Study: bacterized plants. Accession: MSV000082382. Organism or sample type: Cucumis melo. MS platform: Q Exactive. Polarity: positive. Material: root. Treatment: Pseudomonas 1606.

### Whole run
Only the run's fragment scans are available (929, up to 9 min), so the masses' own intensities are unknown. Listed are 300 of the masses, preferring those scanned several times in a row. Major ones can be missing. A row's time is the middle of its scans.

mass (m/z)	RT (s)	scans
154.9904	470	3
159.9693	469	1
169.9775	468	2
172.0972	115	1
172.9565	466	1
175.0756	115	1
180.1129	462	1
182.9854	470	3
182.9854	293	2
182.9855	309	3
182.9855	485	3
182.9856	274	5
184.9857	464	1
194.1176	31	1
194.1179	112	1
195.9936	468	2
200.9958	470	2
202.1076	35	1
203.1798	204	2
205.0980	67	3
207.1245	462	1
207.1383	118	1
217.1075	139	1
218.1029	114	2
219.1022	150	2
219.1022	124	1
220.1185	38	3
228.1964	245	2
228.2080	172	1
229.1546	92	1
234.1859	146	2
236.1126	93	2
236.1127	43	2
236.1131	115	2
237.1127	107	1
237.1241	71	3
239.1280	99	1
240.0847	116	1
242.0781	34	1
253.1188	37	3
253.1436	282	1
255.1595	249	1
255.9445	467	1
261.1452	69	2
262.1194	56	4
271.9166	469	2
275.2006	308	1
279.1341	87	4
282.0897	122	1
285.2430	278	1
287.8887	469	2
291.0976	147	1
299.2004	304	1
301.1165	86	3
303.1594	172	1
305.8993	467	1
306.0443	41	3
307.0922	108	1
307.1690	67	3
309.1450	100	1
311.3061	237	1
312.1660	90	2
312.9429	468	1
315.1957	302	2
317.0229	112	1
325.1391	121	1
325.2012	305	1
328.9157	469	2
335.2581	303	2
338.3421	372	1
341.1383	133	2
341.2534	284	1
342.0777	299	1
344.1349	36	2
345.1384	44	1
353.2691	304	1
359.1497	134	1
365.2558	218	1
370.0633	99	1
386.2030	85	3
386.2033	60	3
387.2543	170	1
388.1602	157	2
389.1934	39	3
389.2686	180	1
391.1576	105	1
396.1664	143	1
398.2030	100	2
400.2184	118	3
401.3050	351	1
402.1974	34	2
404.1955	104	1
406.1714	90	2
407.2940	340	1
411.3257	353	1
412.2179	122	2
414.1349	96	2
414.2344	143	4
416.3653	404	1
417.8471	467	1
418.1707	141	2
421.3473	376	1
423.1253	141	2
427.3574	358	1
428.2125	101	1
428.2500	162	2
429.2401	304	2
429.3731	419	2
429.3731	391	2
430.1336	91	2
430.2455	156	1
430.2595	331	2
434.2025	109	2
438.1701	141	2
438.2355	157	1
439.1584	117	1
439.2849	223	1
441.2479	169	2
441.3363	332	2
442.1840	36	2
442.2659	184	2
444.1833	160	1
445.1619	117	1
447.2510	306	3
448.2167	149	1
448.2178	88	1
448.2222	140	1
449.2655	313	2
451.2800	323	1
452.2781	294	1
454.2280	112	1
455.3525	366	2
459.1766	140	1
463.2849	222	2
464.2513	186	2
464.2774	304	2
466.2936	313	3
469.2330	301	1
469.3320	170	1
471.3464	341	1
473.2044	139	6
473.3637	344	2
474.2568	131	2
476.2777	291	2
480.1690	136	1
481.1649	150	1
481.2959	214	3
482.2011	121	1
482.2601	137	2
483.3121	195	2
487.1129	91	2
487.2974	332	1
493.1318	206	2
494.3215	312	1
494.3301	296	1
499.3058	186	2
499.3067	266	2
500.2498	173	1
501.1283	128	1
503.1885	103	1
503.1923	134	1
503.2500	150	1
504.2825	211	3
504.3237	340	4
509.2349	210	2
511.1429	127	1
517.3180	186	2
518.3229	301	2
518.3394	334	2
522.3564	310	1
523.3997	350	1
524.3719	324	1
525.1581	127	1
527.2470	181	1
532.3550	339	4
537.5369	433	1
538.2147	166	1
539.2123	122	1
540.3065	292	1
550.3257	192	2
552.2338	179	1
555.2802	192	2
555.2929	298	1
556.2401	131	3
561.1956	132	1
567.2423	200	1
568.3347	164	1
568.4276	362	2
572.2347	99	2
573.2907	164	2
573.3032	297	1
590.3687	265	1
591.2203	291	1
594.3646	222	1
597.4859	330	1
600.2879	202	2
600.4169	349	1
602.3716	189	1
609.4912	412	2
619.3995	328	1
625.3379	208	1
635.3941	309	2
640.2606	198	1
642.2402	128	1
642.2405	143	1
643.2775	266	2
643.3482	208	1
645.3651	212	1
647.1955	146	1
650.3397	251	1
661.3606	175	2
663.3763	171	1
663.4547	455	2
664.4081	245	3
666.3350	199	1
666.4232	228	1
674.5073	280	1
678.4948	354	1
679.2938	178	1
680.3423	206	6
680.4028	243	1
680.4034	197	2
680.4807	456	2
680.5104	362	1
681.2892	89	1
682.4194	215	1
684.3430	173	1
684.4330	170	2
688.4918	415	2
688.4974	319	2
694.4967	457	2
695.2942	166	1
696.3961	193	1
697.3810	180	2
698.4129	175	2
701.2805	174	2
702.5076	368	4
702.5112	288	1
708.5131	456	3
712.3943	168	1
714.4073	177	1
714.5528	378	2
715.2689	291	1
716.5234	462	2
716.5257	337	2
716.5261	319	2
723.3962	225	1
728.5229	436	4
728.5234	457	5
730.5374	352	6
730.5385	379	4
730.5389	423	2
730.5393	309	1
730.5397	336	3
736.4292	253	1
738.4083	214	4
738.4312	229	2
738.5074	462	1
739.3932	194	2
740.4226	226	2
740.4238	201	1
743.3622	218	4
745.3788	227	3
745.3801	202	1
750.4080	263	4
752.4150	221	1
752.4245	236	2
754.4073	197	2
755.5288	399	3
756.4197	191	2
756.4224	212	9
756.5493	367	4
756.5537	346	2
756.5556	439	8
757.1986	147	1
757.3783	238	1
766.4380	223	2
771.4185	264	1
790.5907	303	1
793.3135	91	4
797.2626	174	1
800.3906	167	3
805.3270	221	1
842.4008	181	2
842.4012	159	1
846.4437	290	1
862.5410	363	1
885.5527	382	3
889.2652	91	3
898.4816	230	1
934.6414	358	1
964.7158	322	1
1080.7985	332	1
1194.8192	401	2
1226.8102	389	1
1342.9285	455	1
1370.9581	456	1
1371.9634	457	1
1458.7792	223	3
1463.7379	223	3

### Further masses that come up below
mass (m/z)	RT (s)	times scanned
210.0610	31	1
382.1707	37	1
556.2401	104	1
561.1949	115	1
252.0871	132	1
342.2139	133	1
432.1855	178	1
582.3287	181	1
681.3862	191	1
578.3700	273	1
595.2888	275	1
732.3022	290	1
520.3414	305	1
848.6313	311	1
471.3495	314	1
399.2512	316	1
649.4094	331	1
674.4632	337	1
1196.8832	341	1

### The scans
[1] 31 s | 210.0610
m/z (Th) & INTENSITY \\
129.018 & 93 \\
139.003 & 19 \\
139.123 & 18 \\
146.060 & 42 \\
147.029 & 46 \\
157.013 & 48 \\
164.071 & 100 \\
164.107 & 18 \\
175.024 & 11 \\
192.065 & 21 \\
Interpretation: [M+NH4]+ of C6H8O7; best candidate, uncertain: Citric acid, O=C(O)CC(O)(CC(=O)O)C(=O)O. Class: Carboxylic acids and derivatives.
Ranked candidates for C6H8O7 [M+NH4]+: Citric acid, O=C(O)CC(O)(CC(=O)O)C(=O)O (0.65); 2-(dioxiran-3-ylmethyl)-2-hydroxybutanedioic acid, O=C(O)CC(O)(CC1OO1)C(=O)O (0.11); 2-[(3R)-3,5,5-trihydroxy-2-oxooxolan-3-yl]acetic acid, O=C(O)CC1(O)CC(O)(O)OC1=O (0.06); 1-hydroxypropane-1,1,3-tricarboxylic acid, O=C(O)CCC(O)(C(=O)O)C(=O)O (0.05); not listed (0.13)
Fragment ions: 129.018 = C5H5O4+; 147.029 = C5H7O5+ (loss of CH5NO2); 157.013 = C6H5O5+ (loss of 2 H2O + NH3); 175.024 = C6H7O6+ (loss of H2O + NH3)

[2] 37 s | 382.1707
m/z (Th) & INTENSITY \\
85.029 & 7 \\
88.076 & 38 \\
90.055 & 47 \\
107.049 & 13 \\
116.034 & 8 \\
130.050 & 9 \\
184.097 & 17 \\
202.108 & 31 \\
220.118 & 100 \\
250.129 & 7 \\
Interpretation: [M+H]+ of C15H27NO10; a weak lead is CC(C)(COC1OC(CO)C(O)C(O)C1O)C(O)C(=O)NCCC(=O)O or something close to it. Class: Fatty Acyls.
Ranked candidates for C15H27NO10 [M+H]+: CC(C)(COC1OC(CO)C(O)C(O)C1O)C(O)C(=O)NCCC(=O)O (0.15); not listed (0.85)
Fragment ions: 85.029 = C4H5O2+; 88.076 = C4H10NO+; 90.055 = C3H8NO2+; 107.049 = C7H7O+; 116.034 = C4H6NO3+; 130.050 = C5H8NO3+; 184.097 = C9H14NO3+ (loss of C6H14O7); 202.108 = C9H16NO4+ (loss of C6H12O6); 220.118 = C9H18NO5+ (loss of C6H10O5); 250.129 = C10H20NO6+ (loss of C5H8O4)

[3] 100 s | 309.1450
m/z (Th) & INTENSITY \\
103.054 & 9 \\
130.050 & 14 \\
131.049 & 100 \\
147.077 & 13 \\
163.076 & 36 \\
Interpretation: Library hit: COc1cc(C=CCNC(CCC(N)=O)C(=O)O)ccc1O; C15H20N2O5; [M+H]+.
Fragment ions: 103.054 = C8H7+; 130.050 = C5H8NO3+ (piece *C(CCC(N)=O)C(=O)O); 131.049 = C9H7O+ (loss of C6H14N2O4); 147.077 = C5H11N2O3+ (piece *NC(CCC(N)=O)C(=O)O); 163.076 = C10H11O2+ (piece *CC=Cc1ccc(O)c(OC)c1)

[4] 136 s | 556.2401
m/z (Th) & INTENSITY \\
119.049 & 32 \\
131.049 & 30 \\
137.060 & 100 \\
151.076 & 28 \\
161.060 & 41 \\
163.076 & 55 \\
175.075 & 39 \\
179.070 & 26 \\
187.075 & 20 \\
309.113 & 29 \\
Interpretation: [M+NH4]+ of C26H34O12; a weak lead is COc1cc(C(OC2OC(CO)C(O)C(O)C2O)C(CO)Oc2ccc(C=CCO)cc2OC)ccc1O or something close to it.
Fragment ions: 119.049 = C8H7O+; 131.049 = C9H7O+; 137.060 = C8H9O2+; 151.076 = C9H11O2+; 161.060 = C10H9O2+; 163.076 = C10H11O2+; 175.075 = C11H11O2+; 179.070 = C10H11O3+; 187.075 = C12H11O2+

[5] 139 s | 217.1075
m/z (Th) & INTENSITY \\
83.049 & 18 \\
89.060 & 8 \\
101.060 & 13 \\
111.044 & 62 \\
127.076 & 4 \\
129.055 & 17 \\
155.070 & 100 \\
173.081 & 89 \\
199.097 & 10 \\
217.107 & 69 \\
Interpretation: [M+H]+ of C10H16O5; best candidate, uncertain: Lactone G (AA-DEG), O=C1CCCCC(=O)OCCOCCO1.
Ranked candidates for C10H16O5 [M+H]+: Lactone G (AA-DEG), O=C1CCCCC(=O)OCCOCCO1 (0.62); not listed (0.38)
Fragment ions: 83.049 = C5H7O+ (loss of C5H10O4); 89.060 = C4H9O2+ (loss of C6H8O3); 101.060 = C5H9O2+ (loss of C5H8O3); 111.044 = C6H7O2+ (loss of C4H10O3); 127.076 = C7H11O2+ (loss of C3H6O3); 129.055 = C6H9O3+ (loss of C4H8O2); 155.070 = C8H11O3+ (loss of C2H6O2); 173.081 = C8H13O4+ (loss of C2H4O); 199.097 = C10H15O4+ (loss of H2O); 217.107 = precursor

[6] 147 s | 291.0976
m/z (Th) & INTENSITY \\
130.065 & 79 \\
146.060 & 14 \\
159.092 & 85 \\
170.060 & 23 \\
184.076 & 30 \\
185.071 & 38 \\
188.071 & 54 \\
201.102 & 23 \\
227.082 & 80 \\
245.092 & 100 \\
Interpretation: [M+H]+ of C14H14N2O5; best candidate, uncertain: Malonyltryptophan, O=C(O)CC(=O)NC(Cc1c[nH]c2ccccc12)C(=O)O. Class: Carboxylic acids and derivatives.
Ranked candidates for C14H14N2O5 [M+H]+: Malonyltryptophan, O=C(O)CC(=O)NC(Cc1c[nH]c2ccccc12)C(=O)O (0.68); not listed (0.32)
Fragment ions: 130.065 = C9H8N+ (loss of C5H7NO5); 146.060 = C9H8NO+ (loss of C5H7NO4); 159.092 = C10H11N2+ (loss of C4H4O5); 170.060 = C11H8NO+ (loss of C3H7NO4); 184.076 = C12H10NO+ (loss of C2H5NO4); 185.071 = C11H9N2O+ (loss of C3H6O4); 188.071 = C11H10NO2+ (loss of C3H5NO3); 201.102 = C12H13N2O+ (loss of C2H2O4); 227.082 = C13H11N2O2+ (loss of CH2O2 + H2O); 245.092 = C13H13N2O3+ (loss of CH2O2)

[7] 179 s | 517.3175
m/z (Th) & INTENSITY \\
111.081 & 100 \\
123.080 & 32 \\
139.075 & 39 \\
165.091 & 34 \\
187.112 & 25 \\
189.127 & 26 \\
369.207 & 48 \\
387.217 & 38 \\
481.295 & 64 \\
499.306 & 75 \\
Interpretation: [M+H]+ of C30H44O7. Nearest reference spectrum Cucurbitacin D, CC(C)(O)C=CC(=O)C(C)(O)C1C(O)CC2(C)C3CC=C4C(CC(O)C(=O)C4(C)C)C3(C)C(=O)CC12C; the fit is partial, so an isomer is as likely. Ambiguous: 3-Epi-Isocucurbitacin D (CC(C)(O)C=CC(=O)C(C)(O)C1C(O)CC2(C)C3CC=C4C(CC(=O)C(O)C4(C)C)C3(C)C(=O)CC12C) fits too. Class: Steroids and steroid derivatives.
Fragment ions: 111.081 = C7H11O+; 123.080 = C8H11O+; 139.075 = C8H11O2+; 165.091 = C10H13O2+; 187.112 = C13H15O+; 189.127 = C13H17O+; 369.207 = C23H29O4+ (loss of C7H16O3); 387.217 = C23H31O5+ (loss of C7H14O2); 481.295 = C30H41O5+ (loss of 2 H2O); 499.306 = C30H43O6+ (loss of H2O)

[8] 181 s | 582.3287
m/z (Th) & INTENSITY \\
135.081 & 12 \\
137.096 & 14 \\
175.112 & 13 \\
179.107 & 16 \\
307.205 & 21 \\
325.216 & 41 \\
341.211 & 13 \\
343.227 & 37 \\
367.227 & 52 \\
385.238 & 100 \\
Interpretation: [M+NH4]+ of C30H44O10; a weak lead is CC(=O)C1C(O)CC2(C)C3CC=C4C(CC(OC5OC(CO)C(O)C(O)C5O)C(=O)C4(C)C)C3(C)C(=O)CC12C or something close to it.
Ranked candidates for C30H44O10 [M+NH4]+: CC(=O)C1C(O)CC2(C)C3CC=C4C(CC(OC5OC(CO)C(O)C(O)C5O)C(=O)C4(C)C)C3(C)C(=O)CC12C (0.39); not listed (0.61)
Fragment ions: 135.081 = C9H11O+; 137.096 = C9H13O+; 175.112 = C12H15O+; 179.107 = C11H15O2+; 307.205 = C22H27O+; 325.216 = C22H29O2+; 341.211 = C22H29O3+; 343.227 = C22H31O3+; 385.238 = C24H33O4+ (loss of C6H15NO6)

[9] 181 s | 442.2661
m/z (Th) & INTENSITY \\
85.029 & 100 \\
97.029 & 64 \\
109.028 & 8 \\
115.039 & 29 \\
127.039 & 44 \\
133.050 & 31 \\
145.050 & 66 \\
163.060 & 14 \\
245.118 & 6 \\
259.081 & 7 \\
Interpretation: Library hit: 2-octoxy-6-[[(2S,3R,4S,5R)-3,4,5-trihydroxyoxan-2-yl]oxymethyl]oxane-3,4,5-triol; C19H36O10; [M+NH4]+; CCCCCCCCOC1OC(COC2OCC(O)C(O)C2O)C(O)C(O)C1O. Isomers are not excluded. Belongs to Fatty Acyls.
Fragment ions: 85.029 = C4H5O2+; 97.029 = C5H5O2+; 109.028 = C6H5O2+; 115.039 = C5H7O3+; 127.039 = C6H7O3+; 133.050 = C5H9O4+; 145.050 = C6H9O4+; 163.060 = C6H11O5+

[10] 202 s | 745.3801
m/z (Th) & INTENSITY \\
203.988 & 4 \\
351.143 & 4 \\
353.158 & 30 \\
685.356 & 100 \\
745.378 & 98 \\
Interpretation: [M+Na]+ of C38H58O13; a weak lead is CC(=O)OC(C)(C)C=CC(=O)C(C)(O)C1C(O)CC2(C)C3CC=C4C(CC(OC5OC(CO)C(O)C(O)C5O)C(O)C4(C)C)C3(C)C(=O)CC12C or something close to it. Class: Steroids and steroid derivatives.
Ranked candidates for C38H58O13 [M+Na]+: CC(=O)OC(C)(C)C=CC(=O)C(C)(O)C1C(O)CC2(C)C3CC=C4C(CC(OC5OC(CO)C(O)C(O)C5O)C(O)C4(C)C)C3(C)C(=O)CC12C (0.37); CC(=O)OC(C)(C)C=CC(=O)C(C)(O)C1C(O)CC2(C)C3CC=C4C(CC(O)C(OC5OC(CO)C(O)C(O)C5O)C4(C)C)C3(C)C(=O)CC12C (in silico) (0.04); not listed (0.59)
Fragment ions: 353.158 = C16H26NaO7+; 685.356 = C36H54NaO11+ (loss of C2H4O2); 745.378 = precursor

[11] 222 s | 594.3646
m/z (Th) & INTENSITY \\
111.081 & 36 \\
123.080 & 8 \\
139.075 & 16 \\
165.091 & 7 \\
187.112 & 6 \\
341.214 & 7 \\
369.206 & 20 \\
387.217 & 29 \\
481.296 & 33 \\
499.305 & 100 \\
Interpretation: [M+NH4]+ of C32H48O9; a weak lead is CC(=O)OC(C)(C)C=CC(=O)C(C)(O)C1C(O)CC2(C)C3C(O)C=C4C(CC(O)C(O)C4(C)C)C3(C)C(=O)CC12C or something close to it. Class: Steroids and steroid derivatives.
Ranked candidates for C32H48O9 [M+NH4]+: CC(=O)OC(C)(C)C=CC(=O)C(C)(O)C1C(O)CC2(C)C3C(O)C=C4C(CC(O)C(O)C4(C)C)C3(C)C(=O)CC12C (0.34); CC(=O)OC1C(C(C)(O)C(=O)C=CC(C)(C)O)C2(C)CC(=O)C3(C)C4CC(O)C(O)C(C)(C)C4=CCC3C2(C)C1O (0.05); CC(=O)OC(C)(C)C=CC(=O)C(C)(O)C1C(O)CC2(C)C3CC=C(C(C)C)C(CC(=O)CO)C3(CO)C(=O)CC12C (0.04); CC(=O)OC1C(O)C(C(C)(O)C(=O)C=CC(C)(C)O)C2(C)CC(=O)C3(C)C4CC(O)C(O)C(C)(C)C4=CCC3C12C (0.04); not listed (0.53)
Fragment ions: 111.081 = C7H11O+; 123.080 = C8H11O+; 139.075 = C8H11O2+; 165.091 = C10H13O2+; 187.112 = C13H15O+; 387.217 = C23H31O5+; 481.296 = C30H41O5+; 499.305 = C30H43O6+

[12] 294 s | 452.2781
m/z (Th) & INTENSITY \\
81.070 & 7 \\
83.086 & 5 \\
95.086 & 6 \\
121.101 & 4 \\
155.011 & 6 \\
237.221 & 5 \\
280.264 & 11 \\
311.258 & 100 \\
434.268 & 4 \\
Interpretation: [M+H]+ of LPE 16:1, C21H42NO7P (rule-based lipid annotation). The chain is known only by its carbons and double bonds.
Fragment ions: 81.070 = C6H9+; 83.086 = C6H11+; 95.086 = C7H11+; 121.101 = C9H13+; 155.011 = C3H8O5P+; 237.221 = C16H29O+; 280.264 = C18H34NO+ (loss of C3H9O6P); 311.258 = C19H35O3+ (loss of C2H8NO4P); 434.268 = C21H41NO6P+ (loss of H2O)

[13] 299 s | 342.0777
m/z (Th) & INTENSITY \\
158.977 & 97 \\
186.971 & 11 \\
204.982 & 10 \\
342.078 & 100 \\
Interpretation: [M+H]+ of Propiconazole (C15H17Cl2N3O2); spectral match. CCCC1COC(Cn2cncn2)(c2ccc(Cl)cc2Cl)O1. Class: Benzenoids > Benzene and substituted derivatives.
Fragment ions: 158.977 = C7H5Cl2+ (loss of C8H13N3O2); 186.971 = C8H5Cl2O+ (loss of C7H13N3O); 204.982 = C8H7Cl2O2+ (loss of C7H11N3); 342.078 = precursor

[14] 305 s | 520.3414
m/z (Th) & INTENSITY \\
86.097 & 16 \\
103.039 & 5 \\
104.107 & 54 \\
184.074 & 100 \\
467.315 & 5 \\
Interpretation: LPC 18:2, C26H50NO7P, [M+H]+; lysophosphatidylcholine by its class-specific fragments. Double-bond position and branching are not determined.
Fragment ions: 86.097 = C5H12N+; 103.039 = C4H7O3+; 104.107 = C5H14NO+; 184.074 = C5H15NO4P+; 467.315 = C23H48O7P+ (loss of C3H3N)

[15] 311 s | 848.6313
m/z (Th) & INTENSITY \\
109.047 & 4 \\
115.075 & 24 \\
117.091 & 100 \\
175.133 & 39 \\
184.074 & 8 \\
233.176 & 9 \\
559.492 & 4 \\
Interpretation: Likely CC(O)COC(C)COC(C)COC(C)COC(C)COC(C)COC(C)COC(C)COC(C)COC(C)COC(C)COC(C)COC(C)COC(C)CO (C42H86O15, [M+NH4]+). Class: Organooxygen compounds.
Ranked candidates for C42H86O15 [M+NH4]+: CC(O)COC(C)COC(C)COC(C)COC(C)COC(C)COC(C)COC(C)COC(C)COC(C)COC(C)COC(C)COC(C)COC(C)CO (0.77); not listed (0.23)
Fragment ions: 115.075 = C6H11O2+; 117.091 = C6H13O2+; 175.133 = C9H19O3+; 233.176 = C12H25O4+

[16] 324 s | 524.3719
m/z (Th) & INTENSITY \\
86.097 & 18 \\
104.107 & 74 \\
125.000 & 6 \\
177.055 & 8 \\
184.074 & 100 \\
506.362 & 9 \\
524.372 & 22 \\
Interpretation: Level 3: LPC 18:0 | C26H54NO7P | [M+H]+.
Fragment ions: 86.097 = C5H12N+; 104.107 = C5H14NO+; 125.000 = C2H6O4P+; 177.055 = C10H9O3+; 184.074 = C5H15NO4P+; 506.362 = C26H53NO6P+ (loss of H2O); 524.372 = precursor

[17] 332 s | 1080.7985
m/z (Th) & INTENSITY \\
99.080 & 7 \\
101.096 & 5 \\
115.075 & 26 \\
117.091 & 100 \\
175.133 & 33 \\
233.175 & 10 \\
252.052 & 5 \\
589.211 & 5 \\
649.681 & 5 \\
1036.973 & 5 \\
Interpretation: [M+NH4]+ of C54H110O19; best candidate, uncertain: CC(O)COC(C)COC(C)COC(C)COC(C)COC(C)COC(C)COC(C)COC(C)COC(C)COC(C)COC(C)COC(C)COC(C)COC(C)COC(C)COC(C)COC(C)CO. Class: Organooxygen compounds.
Ranked candidates for C54H110O19 [M+NH4]+: CC(O)COC(C)COC(C)COC(C)COC(C)COC(C)COC(C)COC(C)COC(C)COC(C)COC(C)COC(C)COC(C)COC(C)COC(C)COC(C)COC(C)COC(C)CO (0.62); not listed (0.38)
Fragment ions: 99.080 = C6H11O+; 101.096 = C6H13O+; 115.075 = C6H11O2+; 117.091 = C6H13O2+; 175.133 = C9H19O3+; 233.175 = C12H25O4+

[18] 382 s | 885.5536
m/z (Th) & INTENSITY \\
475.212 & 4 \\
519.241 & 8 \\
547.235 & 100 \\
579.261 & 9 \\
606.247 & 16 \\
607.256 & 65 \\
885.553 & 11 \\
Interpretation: [M+H]+ of C55H72N4O6; a weak lead is Pheophytin-b, C=Cc1c(C)c2cc3nc(c4c5[nH]c(cc6nc(cc1[nH]2)C(C=O)=C6CC)c(C)c5C(=O)C4C(=O)OC)C(CCC(=O)OCC=C(C)CCCC(C)CCCC(C)CCCC(C)C)C3C or something close to it. Class: Tetrapyrroles and derivatives.
Fragment ions: 547.235 = C33H31N4O4+; 579.261 = C34H35N4O5+; 606.247 = C35H34N4O6+•; 607.256 = C35H35N4O6+; 885.553 = precursor

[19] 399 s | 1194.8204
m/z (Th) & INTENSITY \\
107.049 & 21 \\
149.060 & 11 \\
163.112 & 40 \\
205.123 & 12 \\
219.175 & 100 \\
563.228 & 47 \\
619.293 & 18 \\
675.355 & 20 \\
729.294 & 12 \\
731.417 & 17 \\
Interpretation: Likely Antioxidant 1010, CC(C)(C)c1cc(CCC(=O)OCC(COC(=O)CCc2cc(C(C)(C)C)c(O)c(C(C)(C)C)c2)(COC(=O)CCc2cc(C(C)(C)C)c(O)c(C(C)(C)C)c2)COC(=O)CCc2cc(C(C)(C)C)c(O)c(C(C)(C)C)c2)cc(C(C)(C)C)c1O (C73H108O12, [M+NH4]+).
Ranked candidates for C73H108O12 [M+NH4]+: Antioxidant 1010, CC(C)(C)c1cc(CCC(=O)OCC(COC(=O)CCc2cc(C(C)(C)C)c(O)c(C(C)(C)C)c2)(COC(=O)CCc2cc(C(C)(C)C)c(O)c(C(C)(C)C)c2)COC(=O)CCc2cc(C(C)(C)C)c(O)c(C(C)(C)C)c2)cc(C(C)(C)C)c1O (0.85); not listed (0.15)
Fragment ions: 107.049 = C7H7O+ hydroxybenzyl; 149.060 = C9H9O2+; 163.112 = C11H15O+; 205.123 = C13H17O2+; 219.175 = C15H23O+ (piece *Cc1cc(C(C)(C)C)c(O)c(C(C)(C)C)c1); 675.355 = C40H51O9+; 729.294 = C41H45O12+; 731.417 = C44H59O9+

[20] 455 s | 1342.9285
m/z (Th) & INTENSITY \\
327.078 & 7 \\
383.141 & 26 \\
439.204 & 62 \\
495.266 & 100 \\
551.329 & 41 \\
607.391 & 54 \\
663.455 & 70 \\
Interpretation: [2M+NH4]+ of C42H63O4P; best candidate, uncertain: Tris(2,4-di-tert-butylphenyl)phosphate, CC(C)(C)c1ccc(OP(=O)(Oc2ccc(C(C)(C)C)cc2C(C)(C)C)Oc2ccc(C(C)(C)C)cc2C(C)(C)C)c(C(C)(C)C)c1. Another ion of the same compound would help confirm this.
Fragment ions: 327.078 = C18H16O4P+; 383.141 = C22H24O4P+; 439.204 = C26H32O4P+

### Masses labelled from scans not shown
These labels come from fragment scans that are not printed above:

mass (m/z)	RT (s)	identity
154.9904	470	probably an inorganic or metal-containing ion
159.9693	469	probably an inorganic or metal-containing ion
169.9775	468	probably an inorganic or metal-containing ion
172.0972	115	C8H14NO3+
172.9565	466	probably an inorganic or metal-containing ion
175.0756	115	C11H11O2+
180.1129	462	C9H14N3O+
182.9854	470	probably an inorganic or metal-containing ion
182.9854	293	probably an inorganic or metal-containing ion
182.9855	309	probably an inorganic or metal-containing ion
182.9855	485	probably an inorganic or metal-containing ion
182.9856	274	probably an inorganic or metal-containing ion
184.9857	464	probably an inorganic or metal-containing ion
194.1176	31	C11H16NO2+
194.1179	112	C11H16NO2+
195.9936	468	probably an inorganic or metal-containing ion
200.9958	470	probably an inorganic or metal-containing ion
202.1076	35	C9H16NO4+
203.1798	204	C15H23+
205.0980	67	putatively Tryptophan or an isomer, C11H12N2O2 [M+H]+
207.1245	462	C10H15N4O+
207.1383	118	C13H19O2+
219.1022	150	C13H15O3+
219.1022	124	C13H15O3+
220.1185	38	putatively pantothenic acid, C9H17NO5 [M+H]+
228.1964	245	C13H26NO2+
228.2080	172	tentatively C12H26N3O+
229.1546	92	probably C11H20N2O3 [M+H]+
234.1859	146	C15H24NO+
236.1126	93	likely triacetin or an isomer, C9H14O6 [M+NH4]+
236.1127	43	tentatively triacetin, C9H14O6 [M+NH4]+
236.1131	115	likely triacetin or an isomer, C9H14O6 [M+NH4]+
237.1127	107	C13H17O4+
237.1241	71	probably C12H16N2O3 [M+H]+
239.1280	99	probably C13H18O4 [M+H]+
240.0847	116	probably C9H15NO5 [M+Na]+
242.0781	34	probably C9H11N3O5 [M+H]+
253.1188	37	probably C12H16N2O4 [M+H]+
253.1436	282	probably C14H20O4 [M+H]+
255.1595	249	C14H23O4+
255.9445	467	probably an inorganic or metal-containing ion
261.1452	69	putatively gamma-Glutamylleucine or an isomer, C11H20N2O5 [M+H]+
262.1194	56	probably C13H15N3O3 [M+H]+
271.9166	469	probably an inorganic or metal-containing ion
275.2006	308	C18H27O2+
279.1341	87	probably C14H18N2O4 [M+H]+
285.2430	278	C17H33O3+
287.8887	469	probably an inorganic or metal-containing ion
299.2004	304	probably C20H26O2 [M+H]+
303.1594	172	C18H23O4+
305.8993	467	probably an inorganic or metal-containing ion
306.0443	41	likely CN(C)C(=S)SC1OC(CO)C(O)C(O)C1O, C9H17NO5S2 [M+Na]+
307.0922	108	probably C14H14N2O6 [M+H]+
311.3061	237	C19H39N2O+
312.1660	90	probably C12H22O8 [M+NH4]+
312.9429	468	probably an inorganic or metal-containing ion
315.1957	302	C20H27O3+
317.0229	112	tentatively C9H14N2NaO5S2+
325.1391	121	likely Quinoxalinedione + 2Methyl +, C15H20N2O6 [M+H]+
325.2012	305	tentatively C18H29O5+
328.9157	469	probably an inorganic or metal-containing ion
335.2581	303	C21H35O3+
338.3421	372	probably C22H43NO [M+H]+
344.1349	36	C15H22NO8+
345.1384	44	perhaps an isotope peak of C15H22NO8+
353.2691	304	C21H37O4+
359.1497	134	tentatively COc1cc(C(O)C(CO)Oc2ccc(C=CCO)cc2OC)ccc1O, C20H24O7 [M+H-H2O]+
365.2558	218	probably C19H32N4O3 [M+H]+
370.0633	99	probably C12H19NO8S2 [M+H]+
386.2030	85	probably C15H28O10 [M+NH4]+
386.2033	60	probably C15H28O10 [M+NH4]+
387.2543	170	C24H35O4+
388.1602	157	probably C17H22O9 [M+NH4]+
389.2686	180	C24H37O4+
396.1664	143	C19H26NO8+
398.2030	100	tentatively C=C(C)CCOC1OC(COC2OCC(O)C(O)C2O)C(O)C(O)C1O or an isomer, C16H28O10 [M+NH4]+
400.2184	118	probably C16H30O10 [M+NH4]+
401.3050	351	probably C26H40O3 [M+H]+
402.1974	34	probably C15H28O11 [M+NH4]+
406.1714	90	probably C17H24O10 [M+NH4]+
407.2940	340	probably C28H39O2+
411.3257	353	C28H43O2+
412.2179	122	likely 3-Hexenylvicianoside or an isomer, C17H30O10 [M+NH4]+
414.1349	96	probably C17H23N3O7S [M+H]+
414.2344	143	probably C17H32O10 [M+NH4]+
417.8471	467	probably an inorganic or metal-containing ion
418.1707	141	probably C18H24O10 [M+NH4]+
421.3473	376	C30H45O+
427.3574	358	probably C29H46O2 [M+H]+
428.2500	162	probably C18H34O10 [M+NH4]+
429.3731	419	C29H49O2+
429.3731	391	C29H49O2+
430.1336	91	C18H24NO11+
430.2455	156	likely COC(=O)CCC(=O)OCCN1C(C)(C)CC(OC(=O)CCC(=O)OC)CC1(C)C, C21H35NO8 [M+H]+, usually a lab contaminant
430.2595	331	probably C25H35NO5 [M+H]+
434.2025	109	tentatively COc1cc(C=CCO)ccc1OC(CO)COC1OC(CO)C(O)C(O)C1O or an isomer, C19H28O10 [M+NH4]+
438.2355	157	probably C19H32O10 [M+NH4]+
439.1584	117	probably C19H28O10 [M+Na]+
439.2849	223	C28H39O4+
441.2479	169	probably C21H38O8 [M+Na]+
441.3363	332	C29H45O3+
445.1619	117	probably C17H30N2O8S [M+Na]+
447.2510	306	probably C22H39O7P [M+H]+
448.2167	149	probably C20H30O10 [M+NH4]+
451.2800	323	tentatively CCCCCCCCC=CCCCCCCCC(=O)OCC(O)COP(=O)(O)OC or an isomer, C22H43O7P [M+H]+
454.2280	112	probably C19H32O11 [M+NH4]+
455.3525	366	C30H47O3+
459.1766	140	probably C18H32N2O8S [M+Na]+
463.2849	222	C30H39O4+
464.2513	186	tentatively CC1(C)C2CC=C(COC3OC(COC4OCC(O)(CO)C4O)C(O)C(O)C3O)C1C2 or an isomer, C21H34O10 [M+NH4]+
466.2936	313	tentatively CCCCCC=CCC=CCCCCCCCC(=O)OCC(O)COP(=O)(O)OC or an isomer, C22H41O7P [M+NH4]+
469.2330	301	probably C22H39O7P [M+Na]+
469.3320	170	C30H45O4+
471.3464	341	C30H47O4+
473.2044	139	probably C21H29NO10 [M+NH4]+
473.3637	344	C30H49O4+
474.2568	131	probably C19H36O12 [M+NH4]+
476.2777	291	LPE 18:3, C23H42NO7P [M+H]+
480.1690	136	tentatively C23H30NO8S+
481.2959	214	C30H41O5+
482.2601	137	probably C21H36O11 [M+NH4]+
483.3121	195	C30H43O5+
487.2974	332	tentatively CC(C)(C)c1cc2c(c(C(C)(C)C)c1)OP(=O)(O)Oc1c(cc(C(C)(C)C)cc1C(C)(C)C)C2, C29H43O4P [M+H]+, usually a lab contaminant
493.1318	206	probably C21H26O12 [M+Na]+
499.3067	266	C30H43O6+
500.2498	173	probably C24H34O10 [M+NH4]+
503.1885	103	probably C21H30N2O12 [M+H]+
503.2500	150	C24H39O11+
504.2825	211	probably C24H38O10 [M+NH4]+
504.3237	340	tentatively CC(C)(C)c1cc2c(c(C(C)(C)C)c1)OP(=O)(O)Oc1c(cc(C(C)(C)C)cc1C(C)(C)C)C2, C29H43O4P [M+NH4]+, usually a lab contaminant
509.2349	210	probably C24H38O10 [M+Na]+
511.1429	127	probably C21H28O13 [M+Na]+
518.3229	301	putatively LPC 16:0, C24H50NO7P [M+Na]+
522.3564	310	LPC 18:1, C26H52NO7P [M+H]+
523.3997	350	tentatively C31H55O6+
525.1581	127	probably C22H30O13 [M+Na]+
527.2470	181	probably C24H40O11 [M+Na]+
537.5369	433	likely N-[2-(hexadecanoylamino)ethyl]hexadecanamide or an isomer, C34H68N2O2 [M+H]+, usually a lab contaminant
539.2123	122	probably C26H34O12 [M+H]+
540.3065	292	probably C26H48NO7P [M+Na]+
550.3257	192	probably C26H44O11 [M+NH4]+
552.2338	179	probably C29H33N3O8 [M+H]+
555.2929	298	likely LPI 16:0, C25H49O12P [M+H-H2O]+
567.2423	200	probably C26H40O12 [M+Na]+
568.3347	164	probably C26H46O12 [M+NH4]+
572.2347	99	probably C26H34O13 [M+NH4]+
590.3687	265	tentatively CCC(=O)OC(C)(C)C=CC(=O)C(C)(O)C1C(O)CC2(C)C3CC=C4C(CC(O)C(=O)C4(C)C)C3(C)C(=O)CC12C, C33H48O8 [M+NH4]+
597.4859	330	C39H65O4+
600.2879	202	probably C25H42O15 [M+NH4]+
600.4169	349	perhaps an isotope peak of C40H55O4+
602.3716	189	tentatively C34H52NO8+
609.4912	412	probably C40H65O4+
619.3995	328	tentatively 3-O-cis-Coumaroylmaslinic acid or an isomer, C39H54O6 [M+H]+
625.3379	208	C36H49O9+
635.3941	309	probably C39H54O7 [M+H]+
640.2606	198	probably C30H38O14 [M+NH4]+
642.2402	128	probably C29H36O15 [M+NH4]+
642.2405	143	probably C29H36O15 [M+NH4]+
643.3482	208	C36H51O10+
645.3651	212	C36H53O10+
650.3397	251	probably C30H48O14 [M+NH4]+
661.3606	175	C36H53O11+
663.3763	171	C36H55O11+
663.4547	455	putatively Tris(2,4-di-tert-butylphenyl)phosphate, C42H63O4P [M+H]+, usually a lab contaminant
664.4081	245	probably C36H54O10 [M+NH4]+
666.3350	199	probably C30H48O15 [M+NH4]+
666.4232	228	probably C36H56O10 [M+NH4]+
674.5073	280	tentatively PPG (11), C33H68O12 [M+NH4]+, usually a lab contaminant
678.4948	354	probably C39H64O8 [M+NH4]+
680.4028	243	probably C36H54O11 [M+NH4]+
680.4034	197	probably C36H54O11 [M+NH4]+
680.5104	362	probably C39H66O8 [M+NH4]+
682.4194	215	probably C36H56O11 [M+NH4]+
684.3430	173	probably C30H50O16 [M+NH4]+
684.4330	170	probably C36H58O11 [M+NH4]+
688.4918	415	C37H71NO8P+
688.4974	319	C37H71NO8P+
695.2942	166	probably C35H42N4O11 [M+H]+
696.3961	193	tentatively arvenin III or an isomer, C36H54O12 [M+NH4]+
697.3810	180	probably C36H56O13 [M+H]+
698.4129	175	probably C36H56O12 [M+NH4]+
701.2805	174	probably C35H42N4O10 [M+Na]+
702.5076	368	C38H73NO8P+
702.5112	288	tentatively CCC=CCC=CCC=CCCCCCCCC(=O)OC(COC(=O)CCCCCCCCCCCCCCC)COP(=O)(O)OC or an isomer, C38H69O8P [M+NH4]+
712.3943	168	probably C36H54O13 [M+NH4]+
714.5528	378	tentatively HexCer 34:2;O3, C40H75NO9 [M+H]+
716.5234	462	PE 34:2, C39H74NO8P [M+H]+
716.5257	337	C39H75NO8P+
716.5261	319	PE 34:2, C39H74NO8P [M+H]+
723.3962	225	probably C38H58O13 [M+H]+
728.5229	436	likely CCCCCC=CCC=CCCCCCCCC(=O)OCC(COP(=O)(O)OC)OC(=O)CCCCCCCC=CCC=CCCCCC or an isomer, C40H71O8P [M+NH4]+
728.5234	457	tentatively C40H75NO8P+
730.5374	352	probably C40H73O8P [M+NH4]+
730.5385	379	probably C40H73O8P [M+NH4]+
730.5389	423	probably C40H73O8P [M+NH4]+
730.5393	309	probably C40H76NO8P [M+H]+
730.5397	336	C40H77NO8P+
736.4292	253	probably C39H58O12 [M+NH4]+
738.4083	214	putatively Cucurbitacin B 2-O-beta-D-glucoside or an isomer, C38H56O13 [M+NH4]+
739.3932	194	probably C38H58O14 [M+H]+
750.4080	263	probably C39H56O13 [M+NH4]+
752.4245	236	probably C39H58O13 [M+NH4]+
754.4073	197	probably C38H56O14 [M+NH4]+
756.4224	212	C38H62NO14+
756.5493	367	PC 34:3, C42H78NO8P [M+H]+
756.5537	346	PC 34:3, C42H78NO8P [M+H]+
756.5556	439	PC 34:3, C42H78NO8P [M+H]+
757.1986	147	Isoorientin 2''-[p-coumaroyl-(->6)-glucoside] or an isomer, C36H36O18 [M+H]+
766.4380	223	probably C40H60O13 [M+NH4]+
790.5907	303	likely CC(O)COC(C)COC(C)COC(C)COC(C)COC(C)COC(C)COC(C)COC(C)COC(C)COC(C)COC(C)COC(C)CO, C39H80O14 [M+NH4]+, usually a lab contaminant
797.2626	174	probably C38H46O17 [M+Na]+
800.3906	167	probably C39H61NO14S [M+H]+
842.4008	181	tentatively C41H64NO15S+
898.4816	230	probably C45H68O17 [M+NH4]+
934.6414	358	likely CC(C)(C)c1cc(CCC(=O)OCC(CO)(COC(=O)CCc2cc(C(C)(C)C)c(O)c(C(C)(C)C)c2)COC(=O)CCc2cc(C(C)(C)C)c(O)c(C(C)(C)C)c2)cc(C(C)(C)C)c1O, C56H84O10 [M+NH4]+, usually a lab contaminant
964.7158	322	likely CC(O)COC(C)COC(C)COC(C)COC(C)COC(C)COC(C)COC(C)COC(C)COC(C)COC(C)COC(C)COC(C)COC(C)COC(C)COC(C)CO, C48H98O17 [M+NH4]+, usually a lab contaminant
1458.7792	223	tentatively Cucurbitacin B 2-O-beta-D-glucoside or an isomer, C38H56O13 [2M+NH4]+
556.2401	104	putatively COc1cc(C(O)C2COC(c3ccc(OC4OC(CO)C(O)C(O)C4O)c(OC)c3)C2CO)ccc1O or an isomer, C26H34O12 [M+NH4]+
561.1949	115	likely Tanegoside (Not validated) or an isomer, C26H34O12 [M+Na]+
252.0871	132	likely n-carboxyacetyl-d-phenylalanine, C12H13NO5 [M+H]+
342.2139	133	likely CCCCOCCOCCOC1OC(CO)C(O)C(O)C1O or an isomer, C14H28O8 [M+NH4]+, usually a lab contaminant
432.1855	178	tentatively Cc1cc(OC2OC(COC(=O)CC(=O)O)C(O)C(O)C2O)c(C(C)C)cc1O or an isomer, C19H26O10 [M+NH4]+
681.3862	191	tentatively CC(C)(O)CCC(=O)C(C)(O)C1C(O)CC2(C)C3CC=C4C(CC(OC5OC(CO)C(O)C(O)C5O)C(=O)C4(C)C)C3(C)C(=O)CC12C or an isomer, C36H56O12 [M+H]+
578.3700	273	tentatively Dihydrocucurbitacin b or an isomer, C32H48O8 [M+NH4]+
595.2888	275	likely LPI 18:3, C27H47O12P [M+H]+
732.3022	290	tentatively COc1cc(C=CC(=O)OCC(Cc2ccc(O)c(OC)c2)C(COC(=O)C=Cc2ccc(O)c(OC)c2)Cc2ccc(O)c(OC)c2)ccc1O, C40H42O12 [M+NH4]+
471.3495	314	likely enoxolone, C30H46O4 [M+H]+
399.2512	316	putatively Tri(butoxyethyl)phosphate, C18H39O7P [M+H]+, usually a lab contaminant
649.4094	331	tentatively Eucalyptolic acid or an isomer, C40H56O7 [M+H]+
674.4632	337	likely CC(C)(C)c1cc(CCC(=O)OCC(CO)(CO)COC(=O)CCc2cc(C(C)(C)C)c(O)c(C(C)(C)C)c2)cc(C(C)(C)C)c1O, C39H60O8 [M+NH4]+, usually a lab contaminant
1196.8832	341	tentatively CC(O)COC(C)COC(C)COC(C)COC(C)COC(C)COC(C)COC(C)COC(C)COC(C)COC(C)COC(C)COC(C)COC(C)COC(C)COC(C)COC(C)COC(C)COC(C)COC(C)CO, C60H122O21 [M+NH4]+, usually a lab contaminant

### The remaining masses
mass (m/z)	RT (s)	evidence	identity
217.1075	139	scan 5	tentatively Lactone G (AA-DEG), C10H16O5 [M+H]+, usually a lab contaminant
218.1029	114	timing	probably [M+H]+ of the molecule that gives 240.0847 (C9H15NO5)
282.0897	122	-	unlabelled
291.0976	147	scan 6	tentatively Malonyltryptophan, C14H14N2O5 [M+H]+
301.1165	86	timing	probably [M+Na]+ of the molecule that gives 279.1341 (C14H18N2O4)
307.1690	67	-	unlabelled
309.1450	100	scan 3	putatively COc1cc(C=CCNC(CCC(N)=O)C(=O)O)ccc1O, C15H20N2O5 [M+H]+
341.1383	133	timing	probably [M+H-2H2O]+ of the molecule that gives 359.1497 (tentatively COc1cc(C(O)C(CO)Oc2ccc(C=CCO)cc2OC)ccc1O)
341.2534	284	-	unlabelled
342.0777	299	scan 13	putatively Propiconazole, C15H17Cl2N3O2 [M+H]+
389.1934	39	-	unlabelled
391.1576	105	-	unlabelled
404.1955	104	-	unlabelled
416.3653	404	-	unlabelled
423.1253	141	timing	probably [M+Na]+ of the molecule that gives 418.1707 (C18H24O10)
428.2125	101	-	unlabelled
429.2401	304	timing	probably [M+H-H2O]+ of the molecule that gives 447.2510 (C22H39O7P)
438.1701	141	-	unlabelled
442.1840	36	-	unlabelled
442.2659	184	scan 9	putatively 2-octoxy-6-[[(2S,3R,4S,5R)-3,4,5-trihydroxyoxan-2-yl]oxymethyl]oxane-3,4,5-triol or an isomer, C19H36O10 [M+NH4]+
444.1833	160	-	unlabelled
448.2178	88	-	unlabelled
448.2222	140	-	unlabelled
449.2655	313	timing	probably [M+H]+ of the molecule that gives 466.2936 (tentatively CCCCCC=CCC=CCCCCCCCC(=O)OCC(O)COP(=O)(O)OC or an isomer)
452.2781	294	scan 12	LPE 16:1, C21H42NO7P [M+H]+
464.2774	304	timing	probably [M+NH4]+ of the molecule that gives 447.2510 (C22H39O7P)
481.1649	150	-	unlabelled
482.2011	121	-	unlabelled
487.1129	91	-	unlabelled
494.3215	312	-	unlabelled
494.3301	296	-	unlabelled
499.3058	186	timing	probably [M+H-H2O]+ of the molecule that gives 517.3180 (tentatively Cucurbitacin D or an isomer)
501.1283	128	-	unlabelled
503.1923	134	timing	probably [M+H-2H2O]+ of the molecule that gives 556.2401 (C26H34O12)
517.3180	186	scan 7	tentatively Cucurbitacin D or an isomer, C30H44O7 [M+H]+
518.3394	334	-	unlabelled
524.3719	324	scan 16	LPC 18:0, C26H54NO7P [M+H]+
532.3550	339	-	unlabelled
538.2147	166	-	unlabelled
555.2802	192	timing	probably [M+Na]+ of the molecule that gives 550.3257 (C26H44O11)
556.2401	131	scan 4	tentatively COc1cc(C(OC2OC(CO)C(O)C(O)C2O)C(CO)Oc2ccc(C=CCO)cc2OC)ccc1O or an isomer, C26H34O12 [M+NH4]+
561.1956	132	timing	probably [M+Na]+ of the molecule that gives 556.2401 (C26H34O12)
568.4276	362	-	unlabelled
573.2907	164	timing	probably [M+Na]+ of the molecule that gives 568.3347 (C26H46O12)
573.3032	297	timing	probably [M+H]+ of the molecule that gives 555.2929 (likely LPI 16:0)
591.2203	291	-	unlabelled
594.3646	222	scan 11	tentatively CC(=O)OC(C)(C)C=CC(=O)C(C)(O)C1C(O)CC2(C)C3C(O)C=C4C(CC(O)C(O)C4(C)C)C3(C)C(=O)CC12C or an isomer, C32H48O9 [M+NH4]+
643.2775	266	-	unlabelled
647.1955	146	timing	probably [M+Na]+ of the molecule that gives 642.2405 (C29H36O15)
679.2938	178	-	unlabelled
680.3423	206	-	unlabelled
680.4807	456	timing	probably [M+NH4]+ of the molecule that gives 663.4547 (putatively Tris(2,4-di-tert-butylphenyl)phosphate), usually a lab contaminant
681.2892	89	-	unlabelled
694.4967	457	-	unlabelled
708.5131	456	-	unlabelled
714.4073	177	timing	probably [M+NH4]+ of the molecule that gives 697.3810 (C36H56O13)
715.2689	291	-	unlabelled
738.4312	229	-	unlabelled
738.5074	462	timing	probably [M+Na]+ of the molecule that gives 716.5234 (PE 34:2)
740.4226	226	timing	probably [M+NH4]+ of the molecule that gives 723.3962 (C38H58O13)
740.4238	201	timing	probably [M+NH4]+ of the molecule that gives 745.3801 (C38H58O13)
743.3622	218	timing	probably [M+Na]+ of the molecule that gives 738.4083 (putatively Cucurbitacin B 2-O-beta-D-glucoside or an isomer)
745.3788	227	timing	probably [M+Na]+ of the molecule that gives 723.3962 (C38H58O13)
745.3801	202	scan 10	tentatively CC(=O)OC(C)(C)C=CC(=O)C(C)(O)C1C(O)CC2(C)C3CC=C4C(CC(OC5OC(CO)C(O)C(O)C5O)C(O)C4(C)C)C3(C)C(=O)CC12C or an isomer, C38H58O13 [M+Na]+
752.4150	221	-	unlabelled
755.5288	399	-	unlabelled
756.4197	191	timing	probably [M+NH4]+ of the molecule that gives 739.3932 (C38H58O14)
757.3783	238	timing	probably [M+Na]+ of the molecule that gives 752.4245 (C39H58O13)
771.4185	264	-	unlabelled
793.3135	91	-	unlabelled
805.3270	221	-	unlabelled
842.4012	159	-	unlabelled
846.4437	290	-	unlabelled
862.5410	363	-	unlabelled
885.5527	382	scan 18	tentatively Pheophytin-b or an isomer, C55H72N4O6 [M+H]+
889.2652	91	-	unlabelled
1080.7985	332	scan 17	tentatively CC(O)COC(C)COC(C)COC(C)COC(C)COC(C)COC(C)COC(C)COC(C)COC(C)COC(C)COC(C)COC(C)COC(C)COC(C)COC(C)COC(C)COC(C)CO, C54H110O19 [M+NH4]+, usually a lab contaminant
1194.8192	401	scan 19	likely Antioxidant 1010, C73H108O12 [M+NH4]+, usually a lab contaminant
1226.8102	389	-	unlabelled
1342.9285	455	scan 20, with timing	probably [2M+NH4]+ of the molecule that gives 663.4547 (putatively Tris(2,4-di-tert-butylphenyl)phosphate), usually a lab contaminant
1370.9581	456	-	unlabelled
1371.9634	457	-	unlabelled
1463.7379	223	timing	probably [2M+Na]+ of the molecule that gives 1458.7792 (tentatively Cucurbitacin B 2-O-beta-D-glucoside or an isomer)
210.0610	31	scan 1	tentatively Citric acid, C6H8O7 [M+NH4]+
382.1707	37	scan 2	tentatively CC(C)(COC1OC(CO)C(O)C(O)C1O)C(O)C(=O)NCCC(=O)O or an isomer, C15H27NO10 [M+H]+
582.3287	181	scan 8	tentatively CC(=O)C1C(O)CC2(C)C3CC=C4C(CC(OC5OC(CO)C(O)C(O)C5O)C(=O)C4(C)C)C3(C)C(=O)CC12C or an isomer, C30H44O10 [M+NH4]+
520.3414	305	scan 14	LPC 18:2, C26H50NO7P [M+H]+
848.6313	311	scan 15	likely CC(O)COC(C)COC(C)COC(C)COC(C)COC(C)COC(C)COC(C)COC(C)COC(C)COC(C)COC(C)COC(C)COC(C)CO, C42H86O15 [M+NH4]+, usually a lab contaminant

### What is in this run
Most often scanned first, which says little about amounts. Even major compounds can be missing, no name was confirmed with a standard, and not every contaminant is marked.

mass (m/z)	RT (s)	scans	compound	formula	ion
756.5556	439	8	PC 34:3	C42H78NO8P	[M+H]+
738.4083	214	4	putatively Cucurbitacin B 2-O-beta-D-glucoside or an isomer	C38H56O13	[M+NH4]+
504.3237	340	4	tentatively CC(C)(C)c1cc2c(c(C(C)(C)C)c1)OP(=O)(O)Oc1c(cc(C(C)(C)C)cc1C(C)(C)C)C2, usually a lab contaminant	C29H43O4P	[M+NH4]+
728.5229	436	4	likely CCCCCC=CCC=CCCCCCCCC(=O)OCC(COP(=O)(O)OC)OC(=O)CCCCCCCC=CCC=CCCCCC or an isomer	C40H71O8P	[M+NH4]+
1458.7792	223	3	tentatively Cucurbitacin B 2-O-beta-D-glucoside or an isomer	C38H56O13	[2M+NH4]+
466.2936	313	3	tentatively CCCCCC=CCC=CCCCCCCCC(=O)OCC(O)COP(=O)(O)OC or an isomer	C22H41O7P	[M+NH4]+
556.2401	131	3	tentatively COc1cc(C(OC2OC(CO)C(O)C(O)C2O)C(CO)Oc2ccc(C=CCO)cc2OC)ccc1O or an isomer	C26H34O12	[M+NH4]+
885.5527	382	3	tentatively Pheophytin-b or an isomer	C55H72N4O6	[M+H]+
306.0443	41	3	likely CN(C)C(=S)SC1OC(CO)C(O)C(O)C1O	C9H17NO5S2	[M+Na]+
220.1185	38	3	putatively pantothenic acid	C9H17NO5	[M+H]+
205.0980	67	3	putatively Tryptophan or an isomer	C11H12N2O2	[M+H]+
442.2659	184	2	putatively 2-octoxy-6-[[(2S,3R,4S,5R)-3,4,5-trihydroxyoxan-2-yl]oxymethyl]oxane-3,4,5-triol or an isomer	C19H36O10	[M+NH4]+
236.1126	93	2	likely triacetin or an isomer	C9H14O6	[M+NH4]+
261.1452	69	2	putatively gamma-Glutamylleucine or an isomer	C11H20N2O5	[M+H]+
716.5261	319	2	PE 34:2	C39H74NO8P	[M+H]+
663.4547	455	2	putatively Tris(2,4-di-tert-butylphenyl)phosphate, usually a lab contaminant	C42H63O4P	[M+H]+
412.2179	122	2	likely 3-Hexenylvicianoside or an isomer	C17H30O10	[M+NH4]+
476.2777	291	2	LPE 18:3	C23H42NO7P	[M+H]+
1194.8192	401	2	likely Antioxidant 1010, usually a lab contaminant	C73H108O12	[M+NH4]+
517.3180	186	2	tentatively Cucurbitacin D or an isomer	C30H44O7	[M+H]+
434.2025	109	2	tentatively COc1cc(C=CCO)ccc1OC(CO)COC1OC(CO)C(O)C(O)C1O or an isomer	C19H28O10	[M+NH4]+
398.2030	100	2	tentatively C=C(C)CCOC1OC(COC2OCC(O)C(O)C2O)C(O)C(O)C1O or an isomer	C16H28O10	[M+NH4]+
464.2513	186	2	tentatively CC1(C)C2CC=C(COC3OC(COC4OCC(O)(CO)C4O)C(O)C(O)C3O)C1C2 or an isomer	C21H34O10	[M+NH4]+
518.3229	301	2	putatively LPC 16:0	C24H50NO7P	[M+Na]+
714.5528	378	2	tentatively HexCer 34:2;O3	C40H75NO9	[M+H]+
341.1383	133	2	tentatively COc1cc(C(O)C(CO)Oc2ccc(C=CCO)cc2OC)ccc1O	C20H24O7	probably [M+H-2H2O]+
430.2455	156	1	likely COC(=O)CCC(=O)OCCN1C(C)(C)CC(OC(=O)CCC(=O)OC)CC1(C)C, usually a lab contaminant	C21H35NO8	[M+H]+
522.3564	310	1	LPC 18:1	C26H52NO7P	[M+H]+
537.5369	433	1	likely N-[2-(hexadecanoylamino)ethyl]hexadecanamide or an isomer, usually a lab contaminant	C34H68N2O2	[M+H]+
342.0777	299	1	putatively Propiconazole	C15H17Cl2N3O2	[M+H]+
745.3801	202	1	tentatively CC(=O)OC(C)(C)C=CC(=O)C(C)(O)C1C(O)CC2(C)C3CC=C4C(CC(OC5OC(CO)C(O)C(O)C5O)C(O)C4(C)C)C3(C)C(=O)CC12C or an isomer	C38H58O13	[M+Na]+
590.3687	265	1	tentatively CCC(=O)OC(C)(C)C=CC(=O)C(C)(O)C1C(O)CC2(C)C3CC=C4C(CC(O)C(=O)C4(C)C)C3(C)C(=O)CC12C	C33H48O8	[M+NH4]+
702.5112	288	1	tentatively CCC=CCC=CCC=CCCCCCCCC(=O)OC(COC(=O)CCCCCCCCCCCCCCC)COP(=O)(O)OC or an isomer	C38H69O8P	[M+NH4]+
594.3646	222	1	tentatively CC(=O)OC(C)(C)C=CC(=O)C(C)(O)C1C(O)CC2(C)C3C(O)C=C4C(CC(O)C(O)C4(C)C)C3(C)C(=O)CC12C or an isomer	C32H48O9	[M+NH4]+
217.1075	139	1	tentatively Lactone G (AA-DEG), usually a lab contaminant	C10H16O5	[M+H]+
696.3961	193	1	tentatively arvenin III or an isomer	C36H54O12	[M+NH4]+
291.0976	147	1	tentatively Malonyltryptophan	C14H14N2O5	[M+H]+
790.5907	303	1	likely CC(O)COC(C)COC(C)COC(C)COC(C)COC(C)COC(C)COC(C)COC(C)COC(C)COC(C)COC(C)COC(C)CO, usually a lab contaminant	C39H80O14	[M+NH4]+
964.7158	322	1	likely CC(O)COC(C)COC(C)COC(C)COC(C)COC(C)COC(C)COC(C)COC(C)COC(C)COC(C)COC(C)COC(C)COC(C)COC(C)COC(C)CO, usually a lab contaminant	C48H98O17	[M+NH4]+
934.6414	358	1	likely CC(C)(C)c1cc(CCC(=O)OCC(CO)(COC(=O)CCc2cc(C(C)(C)C)c(O)c(C(C)(C)C)c2)COC(=O)CCc2cc(C(C)(C)C)c(O)c(C(C)(C)C)c2)cc(C(C)(C)C)c1O, usually a lab contaminant	C56H84O10	[M+NH4]+
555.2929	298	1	likely LPI 16:0	C25H49O12P	[M+H-H2O]+
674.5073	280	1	tentatively PPG (11), usually a lab contaminant	C33H68O12	[M+NH4]+
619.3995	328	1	tentatively 3-O-cis-Coumaroylmaslinic acid or an isomer	C39H54O6	[M+H]+
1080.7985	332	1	tentatively CC(O)COC(C)COC(C)COC(C)COC(C)COC(C)COC(C)COC(C)COC(C)COC(C)COC(C)COC(C)COC(C)COC(C)COC(C)COC(C)COC(C)COC(C)CO, usually a lab contaminant	C54H110O19	[M+NH4]+
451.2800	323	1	tentatively CCCCCCCCC=CCCCCCCCC(=O)OCC(O)COP(=O)(O)OC or an isomer	C22H43O7P	[M+H]+
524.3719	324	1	LPC 18:0	C26H54NO7P	[M+H]+
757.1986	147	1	Isoorientin 2''-[p-coumaroyl-(->6)-glucoside] or an isomer	C36H36O18	[M+H]+
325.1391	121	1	likely Quinoxalinedione + 2Methyl +	C15H20N2O6	[M+H]+
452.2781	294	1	LPE 16:1	C21H42NO7P	[M+H]+
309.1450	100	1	putatively COc1cc(C=CCNC(CCC(N)=O)C(=O)O)ccc1O	C15H20N2O5	[M+H]+
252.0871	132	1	likely n-carboxyacetyl-d-phenylalanine	C12H13NO5	[M+H]+
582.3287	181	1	tentatively CC(=O)C1C(O)CC2(C)C3CC=C4C(CC(OC5OC(CO)C(O)C(O)C5O)C(=O)C4(C)C)C3(C)C(=O)CC12C or an isomer	C30H44O10	[M+NH4]+
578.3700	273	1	tentatively Dihydrocucurbitacin b or an isomer	C32H48O8	[M+NH4]+
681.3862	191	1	tentatively CC(C)(O)CCC(=O)C(C)(O)C1C(O)CC2(C)C3CC=C4C(CC(OC5OC(CO)C(O)C(O)C5O)C(=O)C4(C)C)C3(C)C(=O)CC12C or an isomer	C36H56O12	[M+H]+
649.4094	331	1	tentatively Eucalyptolic acid or an isomer	C40H56O7	[M+H]+
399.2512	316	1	putatively Tri(butoxyethyl)phosphate, usually a lab contaminant	C18H39O7P	[M+H]+
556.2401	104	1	putatively COc1cc(C(O)C2COC(c3ccc(OC4OC(CO)C(O)C(O)C4O)c(OC)c3)C2CO)ccc1O or an isomer	C26H34O12	[M+NH4]+
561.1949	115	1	likely Tanegoside (Not validated) or an isomer	C26H34O12	[M+Na]+
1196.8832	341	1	tentatively CC(O)COC(C)COC(C)COC(C)COC(C)COC(C)COC(C)COC(C)COC(C)COC(C)COC(C)COC(C)COC(C)COC(C)COC(C)COC(C)COC(C)COC(C)COC(C)COC(C)CO, usually a lab contaminant	C60H122O21	[M+NH4]+
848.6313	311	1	likely CC(O)COC(C)COC(C)COC(C)COC(C)COC(C)COC(C)COC(C)COC(C)COC(C)COC(C)COC(C)COC(C)COC(C)CO, usually a lab contaminant	C42H86O15	[M+NH4]+
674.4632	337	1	likely CC(C)(C)c1cc(CCC(=O)OCC(CO)(CO)COC(=O)CCc2cc(C(C)(C)C)c(O)c(C(C)(C)C)c2)cc(C(C)(C)C)c1O, usually a lab contaminant	C39H60O8	[M+NH4]+
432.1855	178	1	tentatively Cc1cc(OC2OC(COC(=O)CC(=O)O)C(O)C(O)C2O)c(C(C)C)cc1O or an isomer	C19H26O10	[M+NH4]+
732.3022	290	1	tentatively COc1cc(C=CC(=O)OCC(Cc2ccc(O)c(OC)c2)C(COC(=O)C=Cc2ccc(O)c(OC)c2)Cc2ccc(O)c(OC)c2)ccc1O	C40H42O12	[M+NH4]+
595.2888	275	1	likely LPI 18:3	C27H47O12P	[M+H]+
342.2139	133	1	likely CCCCOCCOCCOC1OC(CO)C(O)C(O)C1O or an isomer, usually a lab contaminant	C14H28O8	[M+NH4]+
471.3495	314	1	likely enoxolone	C30H46O4	[M+H]+
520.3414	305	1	LPC 18:2	C26H50NO7P	[M+H]+
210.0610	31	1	tentatively Citric acid	C6H8O7	[M+NH4]+
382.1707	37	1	tentatively CC(C)(COC1OC(CO)C(O)C(O)C1O)C(O)C(=O)NCCC(=O)O or an isomer	C15H27NO10	[M+H]+